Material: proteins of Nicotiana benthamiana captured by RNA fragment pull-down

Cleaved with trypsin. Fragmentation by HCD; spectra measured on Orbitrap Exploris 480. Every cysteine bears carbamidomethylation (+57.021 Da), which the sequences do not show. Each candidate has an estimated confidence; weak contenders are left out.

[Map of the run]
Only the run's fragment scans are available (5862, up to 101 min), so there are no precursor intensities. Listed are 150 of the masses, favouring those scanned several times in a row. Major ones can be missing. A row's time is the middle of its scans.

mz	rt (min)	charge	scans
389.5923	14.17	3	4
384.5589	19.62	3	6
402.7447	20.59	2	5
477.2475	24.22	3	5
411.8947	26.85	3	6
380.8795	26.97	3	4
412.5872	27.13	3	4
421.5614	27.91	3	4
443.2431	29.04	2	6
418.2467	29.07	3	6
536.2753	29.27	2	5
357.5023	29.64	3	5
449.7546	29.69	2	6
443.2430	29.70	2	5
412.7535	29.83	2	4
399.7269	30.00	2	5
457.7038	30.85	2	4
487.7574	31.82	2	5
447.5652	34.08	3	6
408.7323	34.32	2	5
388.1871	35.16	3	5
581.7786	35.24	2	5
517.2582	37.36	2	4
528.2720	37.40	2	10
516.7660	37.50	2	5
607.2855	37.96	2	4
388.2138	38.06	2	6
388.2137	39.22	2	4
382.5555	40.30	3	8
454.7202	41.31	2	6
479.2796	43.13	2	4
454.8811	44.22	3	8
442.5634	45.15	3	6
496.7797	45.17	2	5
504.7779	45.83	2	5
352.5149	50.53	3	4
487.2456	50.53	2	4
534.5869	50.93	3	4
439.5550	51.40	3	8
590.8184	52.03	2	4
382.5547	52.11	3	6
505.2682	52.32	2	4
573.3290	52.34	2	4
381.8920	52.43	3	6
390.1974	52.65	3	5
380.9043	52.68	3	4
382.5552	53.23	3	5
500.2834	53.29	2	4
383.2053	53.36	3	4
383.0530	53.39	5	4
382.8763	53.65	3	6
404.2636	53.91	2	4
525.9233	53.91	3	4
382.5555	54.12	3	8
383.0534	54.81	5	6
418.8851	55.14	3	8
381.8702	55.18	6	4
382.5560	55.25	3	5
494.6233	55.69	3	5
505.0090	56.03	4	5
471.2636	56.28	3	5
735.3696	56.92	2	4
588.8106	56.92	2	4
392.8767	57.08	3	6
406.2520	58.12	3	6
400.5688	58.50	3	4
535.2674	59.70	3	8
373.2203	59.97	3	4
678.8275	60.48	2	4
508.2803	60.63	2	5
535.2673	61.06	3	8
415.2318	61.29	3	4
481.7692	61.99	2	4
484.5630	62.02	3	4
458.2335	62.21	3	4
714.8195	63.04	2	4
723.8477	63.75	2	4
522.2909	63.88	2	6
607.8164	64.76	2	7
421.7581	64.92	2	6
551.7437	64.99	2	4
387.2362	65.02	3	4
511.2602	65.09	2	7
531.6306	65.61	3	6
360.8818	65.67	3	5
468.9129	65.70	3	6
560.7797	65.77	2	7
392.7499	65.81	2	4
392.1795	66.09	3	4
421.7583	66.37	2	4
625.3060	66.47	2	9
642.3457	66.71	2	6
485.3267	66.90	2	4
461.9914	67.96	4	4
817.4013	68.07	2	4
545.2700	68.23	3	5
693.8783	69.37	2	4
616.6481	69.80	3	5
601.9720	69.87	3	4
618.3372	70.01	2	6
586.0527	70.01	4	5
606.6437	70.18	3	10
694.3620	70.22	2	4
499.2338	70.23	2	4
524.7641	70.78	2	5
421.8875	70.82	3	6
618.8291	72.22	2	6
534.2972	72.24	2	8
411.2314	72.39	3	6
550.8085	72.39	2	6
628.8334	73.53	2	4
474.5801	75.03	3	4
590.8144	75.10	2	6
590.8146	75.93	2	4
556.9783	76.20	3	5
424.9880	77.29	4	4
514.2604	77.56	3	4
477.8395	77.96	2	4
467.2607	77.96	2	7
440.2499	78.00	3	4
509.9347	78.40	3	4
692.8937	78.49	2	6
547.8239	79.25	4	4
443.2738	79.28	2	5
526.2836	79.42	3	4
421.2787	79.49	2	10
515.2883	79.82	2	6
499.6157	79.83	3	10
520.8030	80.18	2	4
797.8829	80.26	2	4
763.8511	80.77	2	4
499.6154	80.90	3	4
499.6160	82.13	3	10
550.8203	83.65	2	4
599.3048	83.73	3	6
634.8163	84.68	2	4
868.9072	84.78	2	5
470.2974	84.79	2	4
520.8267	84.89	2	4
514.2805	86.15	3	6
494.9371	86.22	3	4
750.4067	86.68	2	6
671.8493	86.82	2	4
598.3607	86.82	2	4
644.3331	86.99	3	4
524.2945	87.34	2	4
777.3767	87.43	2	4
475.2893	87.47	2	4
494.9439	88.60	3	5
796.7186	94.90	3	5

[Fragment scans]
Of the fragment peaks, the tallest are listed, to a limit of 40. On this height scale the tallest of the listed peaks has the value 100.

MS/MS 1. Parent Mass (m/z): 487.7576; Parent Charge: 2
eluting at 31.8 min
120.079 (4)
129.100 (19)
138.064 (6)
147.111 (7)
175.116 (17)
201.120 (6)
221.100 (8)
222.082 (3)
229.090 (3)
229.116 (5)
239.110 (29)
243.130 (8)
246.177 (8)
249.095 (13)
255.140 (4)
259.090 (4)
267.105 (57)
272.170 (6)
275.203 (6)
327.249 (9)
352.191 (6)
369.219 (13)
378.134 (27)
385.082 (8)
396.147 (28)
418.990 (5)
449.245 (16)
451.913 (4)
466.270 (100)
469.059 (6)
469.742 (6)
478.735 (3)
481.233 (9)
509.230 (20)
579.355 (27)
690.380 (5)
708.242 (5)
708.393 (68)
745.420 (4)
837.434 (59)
Assignment: HEEIPPPR, near certain, 99%
Annotated peaks: [(175.116, "y1"), (239.110, "a2"), (243.130, "internal EI"), (249.095, "b2-H2O"), (255.140, "y2-NH3"), (259.090, "internal EE"), (267.105, "b2"), (272.170, "y2"), (352.191, "y3-NH3"), (369.219, "y3"), (378.134, "b3-H2O"), (396.147, "b3"), (449.245, "y4-NH3"), (466.270, "y4"), (481.233, "a4"), (509.230, "b4"), (579.355, "y5"), (690.380, "y6-H2O"), (708.393, "y6"), (837.434, "y7")]

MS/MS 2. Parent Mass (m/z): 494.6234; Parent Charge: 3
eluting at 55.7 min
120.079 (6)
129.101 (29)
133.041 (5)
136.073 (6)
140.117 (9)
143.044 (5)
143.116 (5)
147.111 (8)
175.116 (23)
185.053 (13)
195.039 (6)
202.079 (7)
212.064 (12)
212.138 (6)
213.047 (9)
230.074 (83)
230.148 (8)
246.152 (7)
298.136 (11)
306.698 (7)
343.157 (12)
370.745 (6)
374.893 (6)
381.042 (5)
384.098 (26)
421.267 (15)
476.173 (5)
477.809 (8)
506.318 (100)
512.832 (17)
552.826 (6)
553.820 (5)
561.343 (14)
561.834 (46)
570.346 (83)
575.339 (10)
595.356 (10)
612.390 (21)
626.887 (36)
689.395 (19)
Assignment: DNIQGITKPAIRR, near certain, 99%
Annotated peaks: [(175.116, "y1"), (202.079, "a2"), (212.064, "b2-H2O"), (212.138, "internal TK-H2O"), (213.047, "b2-NH3"), (230.074, "b2"), (230.148, "internal TK"), (306.698, "y5(2+)"), (343.157, "b3"), (370.745, "y6(2+)"), (421.267, "y7(2+)"), (477.809, "y8(2+)"), (506.318, "y9(2+)"), (561.343, "y10-H2O(2+)"), (561.834, "y10-NH3(2+)"), (570.346, "y10(2+)"), (595.356, "y5-NH3"), (612.390, "y5"), (626.887, "y11(2+)")]

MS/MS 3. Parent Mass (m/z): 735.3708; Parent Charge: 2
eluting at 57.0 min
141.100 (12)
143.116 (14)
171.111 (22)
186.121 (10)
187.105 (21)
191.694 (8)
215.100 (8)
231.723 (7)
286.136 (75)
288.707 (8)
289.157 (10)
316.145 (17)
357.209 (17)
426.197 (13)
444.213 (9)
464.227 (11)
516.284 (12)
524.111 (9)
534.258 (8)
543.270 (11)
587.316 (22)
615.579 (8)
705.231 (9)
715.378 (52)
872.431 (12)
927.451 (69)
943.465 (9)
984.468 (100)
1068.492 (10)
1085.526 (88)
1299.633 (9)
Assignment: AVDVTGPDGAAVQGGR, near certain, 99%
Annotated peaks: [(143.116, "a2"), (171.111, "b2"), (187.105, "internal VD-CO"), (215.100, "internal VD"), (286.136, "b3"), (289.157, "y3"), (316.145, "internal DVT"), (464.227, "y10(2+)"), (516.284, "y5"), (534.258, "y12-H2O(2+)"), (543.270, "b6"), (587.316, "y6"), (715.378, "y8"), (927.451, "y10"), (984.468, "y11"), (1068.492, "y12-NH3"), (1085.526, "y12"), (1299.633, "y14")]

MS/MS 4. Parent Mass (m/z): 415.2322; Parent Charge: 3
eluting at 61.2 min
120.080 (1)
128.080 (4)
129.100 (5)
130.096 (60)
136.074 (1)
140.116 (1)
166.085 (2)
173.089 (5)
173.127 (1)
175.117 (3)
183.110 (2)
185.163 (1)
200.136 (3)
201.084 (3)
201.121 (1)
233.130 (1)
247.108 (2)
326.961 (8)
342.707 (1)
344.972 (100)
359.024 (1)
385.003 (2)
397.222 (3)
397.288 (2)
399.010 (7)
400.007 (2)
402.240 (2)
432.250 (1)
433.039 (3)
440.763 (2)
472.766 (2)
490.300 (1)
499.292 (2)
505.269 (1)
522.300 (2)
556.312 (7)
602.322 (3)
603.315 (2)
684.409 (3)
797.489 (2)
Assignment: AEVM[+15.9949]IKGPGLGR, very likely, 90%
Annotated peaks: [(173.089, "a2"), (175.117, "y1"), (201.084, "b2"), (342.707, "y7(2+)"), (402.240, "y4"), (440.763, "y9-CH4SO(2+)"), (472.766, "y9(2+)"), (490.300, "y10-CH4SO(2+)"), (499.292, "y5"), (522.300, "y10(2+)"), (556.312, "y6"), (684.409, "y7"), (797.489, "y8")]

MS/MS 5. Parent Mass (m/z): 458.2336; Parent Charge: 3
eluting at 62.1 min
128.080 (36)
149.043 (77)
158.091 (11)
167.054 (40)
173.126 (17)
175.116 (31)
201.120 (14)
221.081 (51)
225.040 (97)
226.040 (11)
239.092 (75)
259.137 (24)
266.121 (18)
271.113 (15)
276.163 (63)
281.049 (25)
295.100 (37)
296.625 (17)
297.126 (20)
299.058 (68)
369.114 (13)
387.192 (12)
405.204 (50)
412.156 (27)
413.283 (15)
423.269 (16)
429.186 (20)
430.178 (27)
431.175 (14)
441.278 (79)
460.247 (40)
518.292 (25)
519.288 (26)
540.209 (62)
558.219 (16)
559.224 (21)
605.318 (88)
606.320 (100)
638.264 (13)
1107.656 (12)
Assignment: EYHQPLSLETR, near certain, 99%
Annotated peaks: [(158.091, "y1-NH3"), (175.116, "y1"), (259.137, "y2-NH3"), (276.163, "y2"), (387.192, "y3-H2O"), (405.204, "y3"), (412.156, "b3-H2O"), (429.186, "internal YHQ"), (518.292, "y4"), (540.209, "b4-H2O"), (558.219, "b4"), (605.318, "y5")]

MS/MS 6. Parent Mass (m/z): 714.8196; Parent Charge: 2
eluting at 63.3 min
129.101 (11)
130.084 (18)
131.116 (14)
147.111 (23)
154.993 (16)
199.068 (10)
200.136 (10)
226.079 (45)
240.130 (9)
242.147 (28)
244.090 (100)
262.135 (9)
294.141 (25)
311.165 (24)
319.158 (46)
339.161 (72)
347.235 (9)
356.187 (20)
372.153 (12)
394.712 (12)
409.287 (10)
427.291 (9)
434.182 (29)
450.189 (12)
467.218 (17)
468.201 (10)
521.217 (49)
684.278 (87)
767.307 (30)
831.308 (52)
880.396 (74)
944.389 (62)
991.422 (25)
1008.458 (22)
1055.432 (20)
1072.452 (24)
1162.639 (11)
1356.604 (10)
Assignment: ENLQLM[+15.9949]YSDGDK, near certain, 99%
Annotated peaks: [(129.101, "y1-H2O"), (130.084, "y1-NH3"), (147.111, "y1"), (226.079, "b2-H2O"), (242.147, "internal LQ"), (244.090, "b2"), (262.135, "y2"), (319.158, "y3"), (339.161, "b3-H2O"), (356.187, "internal NLQ"), (434.182, "y4"), (467.218, "b4-H2O"), (468.201, "b4-NH3"), (521.217, "y5"), (684.278, "y6"), (767.307, "y7-CH4SO"), (831.308, "y7"), (880.396, "y8-CH4SO"), (944.389, "y8"), (1055.432, "y9-NH3"), (1072.452, "y9")]

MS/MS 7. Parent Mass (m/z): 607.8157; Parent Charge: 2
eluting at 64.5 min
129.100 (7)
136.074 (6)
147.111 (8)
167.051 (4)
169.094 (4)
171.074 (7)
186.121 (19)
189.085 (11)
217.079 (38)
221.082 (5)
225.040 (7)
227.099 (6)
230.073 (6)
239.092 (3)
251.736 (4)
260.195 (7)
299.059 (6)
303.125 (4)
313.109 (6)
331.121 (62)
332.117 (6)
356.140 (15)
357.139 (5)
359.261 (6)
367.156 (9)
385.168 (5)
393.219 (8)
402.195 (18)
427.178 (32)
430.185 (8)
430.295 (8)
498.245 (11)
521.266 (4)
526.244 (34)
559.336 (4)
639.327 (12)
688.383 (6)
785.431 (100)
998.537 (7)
Assignment: TDNVPEEAVIK, near certain, 99%
Annotated peaks: [(129.100, "y1-H2O"), (147.111, "y1"), (189.085, "a2"), (217.079, "b2"), (227.099, "internal PE"), (230.073, "internal DN"), (260.195, "y2"), (303.125, "a3"), (313.109, "b3-H2O"), (331.121, "b3"), (356.140, "internal PEE"), (359.261, "y3"), (393.219, "y7(2+)"), (402.195, "a4"), (427.178, "internal PEEA"), (430.185, "b4"), (430.295, "y4"), (526.244, "internal PEEAV"), (559.336, "y5"), (639.327, "internal PEEAVI"), (688.383, "y6"), (785.431, "y7"), (998.537, "y9")]

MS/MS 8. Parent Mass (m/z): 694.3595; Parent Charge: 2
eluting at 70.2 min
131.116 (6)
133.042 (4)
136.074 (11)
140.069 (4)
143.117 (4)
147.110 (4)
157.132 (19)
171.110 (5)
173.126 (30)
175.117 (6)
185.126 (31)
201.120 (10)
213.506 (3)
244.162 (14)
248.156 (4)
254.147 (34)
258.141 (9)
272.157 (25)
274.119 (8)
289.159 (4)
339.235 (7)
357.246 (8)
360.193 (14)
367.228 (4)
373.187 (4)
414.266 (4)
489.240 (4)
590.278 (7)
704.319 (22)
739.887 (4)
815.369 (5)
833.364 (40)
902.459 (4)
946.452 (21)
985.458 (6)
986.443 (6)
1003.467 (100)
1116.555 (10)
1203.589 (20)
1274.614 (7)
Assignment: LASIGLENTEANR, near certain, 99%
Annotated peaks: [(143.117, "internal IG-CO"), (157.132, "a2"), (171.110, "internal IG"), (173.126, "internal SI-CO"), (175.117, "y1"), (185.126, "b2"), (201.120, "internal SI"), (244.162, "a3"), (254.147, "b3-H2O"), (258.141, "internal SIG"), (272.157, "b3"), (289.159, "y2"), (360.193, "y3"), (367.228, "b4-H2O"), (489.240, "y4"), (590.278, "y5"), (704.319, "y6"), (815.369, "y7-H2O"), (833.364, "y7"), (946.452, "y8"), (985.458, "y9-H2O"), (986.443, "y9-NH3"), (1003.467, "y9"), (1116.555, "y10"), (1203.589, "y11"), (1274.614, "y12")]

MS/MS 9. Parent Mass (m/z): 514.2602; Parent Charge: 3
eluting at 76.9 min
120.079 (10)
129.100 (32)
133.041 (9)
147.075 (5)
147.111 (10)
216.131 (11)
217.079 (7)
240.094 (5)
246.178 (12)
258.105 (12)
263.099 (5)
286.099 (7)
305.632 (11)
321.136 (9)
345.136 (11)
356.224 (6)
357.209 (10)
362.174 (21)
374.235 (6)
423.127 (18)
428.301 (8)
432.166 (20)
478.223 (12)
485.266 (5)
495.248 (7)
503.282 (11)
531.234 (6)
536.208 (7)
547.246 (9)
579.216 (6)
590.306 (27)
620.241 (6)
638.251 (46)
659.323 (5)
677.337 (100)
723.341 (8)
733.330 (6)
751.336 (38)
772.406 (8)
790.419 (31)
Assignment: SKFDCLLSSEQVK, near certain, 99%
Annotated peaks: [(120.079, "Imm-F"), (129.100, "y1-H2O"), (133.041, "Imm-C(cam)"), (147.111, "y1"), (216.131, "b2"), (217.079, "internal SE"), (240.094, "internal EQ-H2O"), (246.178, "y2"), (258.105, "internal EQ"), (263.099, "internal FD"), (345.136, "internal SEQ"), (356.224, "y3-H2O"), (357.209, "y3-NH3"), (374.235, "y3"), (423.127, "internal FDC"), (432.166, "internal SSEQ"), (478.223, "b4"), (485.266, "y4-H2O"), (536.208, "internal FDCL"), (590.306, "y5"), (620.241, "b5-H2O"), (638.251, "b5"), (659.323, "y6-H2O"), (677.337, "y6"), (723.341, "a6"), (733.330, "b6-H2O"), (751.336, "b6"), (772.406, "y7-H2O"), (790.419, "y7")]

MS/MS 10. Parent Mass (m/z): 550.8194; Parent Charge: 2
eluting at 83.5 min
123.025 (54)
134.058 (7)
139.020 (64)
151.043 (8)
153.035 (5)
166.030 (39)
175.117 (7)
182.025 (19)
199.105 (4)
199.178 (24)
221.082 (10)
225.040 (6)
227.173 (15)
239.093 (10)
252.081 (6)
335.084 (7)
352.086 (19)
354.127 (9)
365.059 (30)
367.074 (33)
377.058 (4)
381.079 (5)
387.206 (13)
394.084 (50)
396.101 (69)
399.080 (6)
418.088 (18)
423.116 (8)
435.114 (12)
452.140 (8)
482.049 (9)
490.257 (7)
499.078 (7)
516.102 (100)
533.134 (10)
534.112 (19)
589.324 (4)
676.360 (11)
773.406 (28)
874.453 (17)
Assignment: LITPSVLSDR, near certain, 99%
Annotated peaks: [(175.117, "y1"), (199.178, "a2"), (227.173, "b2"), (387.206, "y7(2+)"), (490.257, "y4"), (589.324, "y5"), (676.360, "y6"), (773.406, "y7"), (874.453, "y8")]

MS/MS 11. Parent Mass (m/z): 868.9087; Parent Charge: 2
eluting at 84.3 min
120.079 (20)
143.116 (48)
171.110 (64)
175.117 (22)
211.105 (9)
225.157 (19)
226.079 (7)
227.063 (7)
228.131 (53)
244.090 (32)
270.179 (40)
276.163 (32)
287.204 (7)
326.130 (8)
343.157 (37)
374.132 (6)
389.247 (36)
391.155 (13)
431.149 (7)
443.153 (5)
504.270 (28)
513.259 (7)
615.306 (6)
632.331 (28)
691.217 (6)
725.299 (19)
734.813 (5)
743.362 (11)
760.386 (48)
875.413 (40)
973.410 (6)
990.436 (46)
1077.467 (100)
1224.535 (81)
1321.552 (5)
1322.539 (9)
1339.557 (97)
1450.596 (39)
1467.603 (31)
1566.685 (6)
Assignment: GLVQDFSDDQQDITR, near certain, 99%
Annotated peaks: [(120.079, "Imm-F"), (143.116, "a2"), (171.110, "b2"), (175.117, "y1"), (228.131, "internal VQ"), (244.090, "internal QD"), (270.179, "b3"), (276.163, "y2"), (343.157, "internal VQD"), (389.247, "y3"), (391.155, "internal QDF"), (504.270, "y4"), (513.259, "b5"), (615.306, "y5-NH3"), (632.331, "y5"), (725.299, "y12-H2O(2+)"), (743.362, "y6-NH3"), (760.386, "y6"), (875.413, "y7"), (973.410, "y8-NH3"), (990.436, "y8"), (1077.467, "y9"), (1224.535, "y10"), (1321.552, "y11-H2O"), (1322.539, "y11-NH3"), (1339.557, "y11"), (1450.596, "y12-NH3"), (1467.603, "y12"), (1566.685, "y13")]

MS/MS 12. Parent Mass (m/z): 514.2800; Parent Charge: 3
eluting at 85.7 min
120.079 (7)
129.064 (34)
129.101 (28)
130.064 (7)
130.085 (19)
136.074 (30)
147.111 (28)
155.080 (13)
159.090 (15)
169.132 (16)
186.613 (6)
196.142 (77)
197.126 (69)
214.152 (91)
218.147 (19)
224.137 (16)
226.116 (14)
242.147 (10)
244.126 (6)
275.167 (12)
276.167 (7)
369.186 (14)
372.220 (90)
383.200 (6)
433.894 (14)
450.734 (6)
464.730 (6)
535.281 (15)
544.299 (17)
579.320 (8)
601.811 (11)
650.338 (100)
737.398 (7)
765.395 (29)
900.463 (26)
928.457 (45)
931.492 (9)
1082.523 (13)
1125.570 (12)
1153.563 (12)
Assignment: QIPDRPLWYPGAK, near certain, 99%
Annotated peaks: [(129.064, "internal GA"), (129.101, "y1-H2O"), (130.085, "y1-NH3"), (136.074, "Imm-Y"), (147.111, "y1"), (155.080, "internal PG"), (159.090, "Imm-W"), (186.613, "y4(2+)"), (214.152, "a2"), (218.147, "y2"), (224.137, "b2-H2O"), (226.116, "internal PGA"), (242.147, "b2"), (275.167, "y3"), (369.186, "internal PDR"), (372.220, "y4"), (433.894, "y11(3+)"), (535.281, "y5"), (544.299, "y9(2+)"), (579.320, "internal PDRPL"), (601.811, "y10(2+)"), (650.338, "y11(2+)"), (765.395, "internal PDRPLW"), (931.492, "y8")]

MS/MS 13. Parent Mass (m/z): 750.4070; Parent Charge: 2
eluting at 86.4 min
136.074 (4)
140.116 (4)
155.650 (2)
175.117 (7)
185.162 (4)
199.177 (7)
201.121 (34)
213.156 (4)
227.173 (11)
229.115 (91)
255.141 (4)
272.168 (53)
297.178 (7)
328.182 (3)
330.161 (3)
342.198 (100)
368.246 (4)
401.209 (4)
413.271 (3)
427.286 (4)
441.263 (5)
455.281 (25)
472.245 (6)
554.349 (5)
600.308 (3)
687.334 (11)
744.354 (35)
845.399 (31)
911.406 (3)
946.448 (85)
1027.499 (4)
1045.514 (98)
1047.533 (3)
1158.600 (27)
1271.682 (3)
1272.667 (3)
Assignment: DLLIVTTGSQAEPR, near certain, 99%
Annotated peaks: [(175.117, "y1"), (185.162, "internal IV-CO"), (199.177, "internal LL-CO"), (201.121, "a2"), (213.156, "internal IV"), (227.173, "internal LL"), (229.115, "b2"), (255.141, "y2-NH3"), (272.168, "y2"), (342.198, "b3"), (401.209, "y3"), (427.286, "a4"), (455.281, "b4"), (472.245, "y4"), (554.349, "b5"), (600.308, "y5"), (687.334, "y6"), (744.354, "y7"), (845.399, "y8"), (946.448, "y9"), (1027.499, "y10-H2O"), (1045.514, "y10"), (1158.600, "y11"), (1271.682, "y12")]

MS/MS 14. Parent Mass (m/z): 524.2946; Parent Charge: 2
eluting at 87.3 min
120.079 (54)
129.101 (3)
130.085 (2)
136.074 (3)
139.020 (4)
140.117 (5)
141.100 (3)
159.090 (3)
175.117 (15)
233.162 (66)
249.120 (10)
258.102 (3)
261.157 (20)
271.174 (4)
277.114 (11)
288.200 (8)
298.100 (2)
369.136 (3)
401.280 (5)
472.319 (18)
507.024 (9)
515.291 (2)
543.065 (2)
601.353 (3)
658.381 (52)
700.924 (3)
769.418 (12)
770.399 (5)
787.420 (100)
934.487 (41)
Assignment: IFEGEALLR, near certain, 99%
Annotated peaks: [(120.079, "Imm-F"), (175.117, "y1"), (233.162, "a2"), (249.120, "internal FE-CO"), (261.157, "b2"), (271.174, "y2-NH3"), (277.114, "internal FE"), (288.200, "y2"), (401.280, "y3"), (472.319, "y4"), (658.381, "y6"), (769.418, "y7-H2O"), (770.399, "y7-NH3"), (787.420, "y7"), (934.487, "y8")]

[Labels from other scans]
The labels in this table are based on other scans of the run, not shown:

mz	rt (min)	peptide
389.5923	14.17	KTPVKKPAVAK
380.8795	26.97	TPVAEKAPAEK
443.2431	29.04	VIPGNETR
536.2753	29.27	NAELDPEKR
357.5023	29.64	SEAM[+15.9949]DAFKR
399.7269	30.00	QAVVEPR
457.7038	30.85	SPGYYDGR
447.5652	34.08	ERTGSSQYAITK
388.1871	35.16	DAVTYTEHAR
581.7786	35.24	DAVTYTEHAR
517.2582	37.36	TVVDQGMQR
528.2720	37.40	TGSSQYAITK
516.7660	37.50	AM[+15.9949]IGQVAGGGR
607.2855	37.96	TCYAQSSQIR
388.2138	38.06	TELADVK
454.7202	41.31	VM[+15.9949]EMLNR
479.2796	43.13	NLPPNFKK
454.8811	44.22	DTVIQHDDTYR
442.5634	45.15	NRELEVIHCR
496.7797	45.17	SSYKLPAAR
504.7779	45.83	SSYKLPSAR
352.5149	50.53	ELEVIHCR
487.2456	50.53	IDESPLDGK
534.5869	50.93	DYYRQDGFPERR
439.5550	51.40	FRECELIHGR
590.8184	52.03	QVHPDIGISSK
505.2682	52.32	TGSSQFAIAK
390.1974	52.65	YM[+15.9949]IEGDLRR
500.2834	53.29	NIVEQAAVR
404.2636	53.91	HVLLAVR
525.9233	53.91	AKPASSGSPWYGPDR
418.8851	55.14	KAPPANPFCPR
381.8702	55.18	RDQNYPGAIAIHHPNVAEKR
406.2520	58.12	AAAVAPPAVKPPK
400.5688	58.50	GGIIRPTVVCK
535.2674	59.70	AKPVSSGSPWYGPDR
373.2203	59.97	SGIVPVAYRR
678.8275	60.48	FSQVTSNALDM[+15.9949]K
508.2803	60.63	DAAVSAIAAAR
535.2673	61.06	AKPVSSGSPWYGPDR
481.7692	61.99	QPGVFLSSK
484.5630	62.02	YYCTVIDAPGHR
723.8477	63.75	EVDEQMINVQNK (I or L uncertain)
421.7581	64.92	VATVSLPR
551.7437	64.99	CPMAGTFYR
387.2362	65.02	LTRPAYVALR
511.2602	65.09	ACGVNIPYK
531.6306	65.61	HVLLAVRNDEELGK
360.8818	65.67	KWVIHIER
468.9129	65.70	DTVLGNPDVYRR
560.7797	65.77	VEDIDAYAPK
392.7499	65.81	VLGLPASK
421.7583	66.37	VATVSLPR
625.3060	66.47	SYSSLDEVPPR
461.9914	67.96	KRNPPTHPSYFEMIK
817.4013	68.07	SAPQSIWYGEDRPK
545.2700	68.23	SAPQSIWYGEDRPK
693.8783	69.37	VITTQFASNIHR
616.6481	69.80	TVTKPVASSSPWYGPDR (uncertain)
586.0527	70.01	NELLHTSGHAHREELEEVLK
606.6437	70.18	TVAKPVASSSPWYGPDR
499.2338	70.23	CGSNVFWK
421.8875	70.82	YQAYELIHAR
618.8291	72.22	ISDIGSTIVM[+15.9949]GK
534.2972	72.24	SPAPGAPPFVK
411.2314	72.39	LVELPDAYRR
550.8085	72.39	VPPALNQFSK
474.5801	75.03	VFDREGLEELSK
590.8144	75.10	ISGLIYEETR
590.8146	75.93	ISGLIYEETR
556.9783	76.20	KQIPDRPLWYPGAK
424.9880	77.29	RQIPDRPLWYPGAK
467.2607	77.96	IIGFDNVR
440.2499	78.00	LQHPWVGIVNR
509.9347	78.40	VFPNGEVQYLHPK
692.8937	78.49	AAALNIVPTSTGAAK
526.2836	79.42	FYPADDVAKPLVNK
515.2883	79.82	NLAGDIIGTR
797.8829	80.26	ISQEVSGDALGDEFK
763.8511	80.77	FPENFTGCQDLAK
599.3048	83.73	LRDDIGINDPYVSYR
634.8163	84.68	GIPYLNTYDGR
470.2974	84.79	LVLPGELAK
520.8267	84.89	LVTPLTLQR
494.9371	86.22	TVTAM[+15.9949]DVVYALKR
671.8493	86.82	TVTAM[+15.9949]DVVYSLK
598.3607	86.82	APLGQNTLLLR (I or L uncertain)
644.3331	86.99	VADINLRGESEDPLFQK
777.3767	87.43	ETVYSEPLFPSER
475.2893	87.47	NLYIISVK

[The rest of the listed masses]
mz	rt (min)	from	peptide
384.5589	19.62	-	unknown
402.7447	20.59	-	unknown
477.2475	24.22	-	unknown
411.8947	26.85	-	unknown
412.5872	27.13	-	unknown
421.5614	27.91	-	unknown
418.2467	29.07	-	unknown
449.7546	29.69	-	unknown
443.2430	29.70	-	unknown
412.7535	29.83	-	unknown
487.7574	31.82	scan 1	HEEIPPPR
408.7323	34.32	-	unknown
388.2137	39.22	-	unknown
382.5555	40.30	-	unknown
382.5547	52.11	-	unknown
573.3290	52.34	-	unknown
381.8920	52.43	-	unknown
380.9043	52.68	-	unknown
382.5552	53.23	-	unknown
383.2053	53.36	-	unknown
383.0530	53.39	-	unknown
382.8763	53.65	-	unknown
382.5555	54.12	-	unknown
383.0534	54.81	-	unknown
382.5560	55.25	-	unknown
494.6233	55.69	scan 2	DNIQGITKPAIRR
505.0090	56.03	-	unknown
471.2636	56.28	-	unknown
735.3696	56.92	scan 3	AVDVTGPDGAAVQGGR
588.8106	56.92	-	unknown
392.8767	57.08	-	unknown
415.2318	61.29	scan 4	AEVM[+15.9949]IKGPGLGR
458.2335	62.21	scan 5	EYHQPLSLETR
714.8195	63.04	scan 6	ENLQLM[+15.9949]YSDGDK
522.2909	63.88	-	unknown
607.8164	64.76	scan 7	TDNVPEEAVIK
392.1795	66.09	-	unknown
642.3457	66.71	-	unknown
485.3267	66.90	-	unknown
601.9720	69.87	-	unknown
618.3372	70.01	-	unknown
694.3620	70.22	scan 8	LASIGLENTEANR
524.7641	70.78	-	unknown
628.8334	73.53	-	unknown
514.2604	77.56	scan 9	SKFDCLLSSEQVK
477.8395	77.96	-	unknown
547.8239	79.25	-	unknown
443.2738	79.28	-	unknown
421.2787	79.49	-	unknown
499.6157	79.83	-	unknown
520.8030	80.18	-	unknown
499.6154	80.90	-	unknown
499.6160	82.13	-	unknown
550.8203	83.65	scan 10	LITPSVLSDR
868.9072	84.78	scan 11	GLVQDFSDDQQDITR
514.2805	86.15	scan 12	QIPDRPLWYPGAK
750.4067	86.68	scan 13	DLLIVTTGSQAEPR
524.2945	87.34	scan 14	IFEGEALLR
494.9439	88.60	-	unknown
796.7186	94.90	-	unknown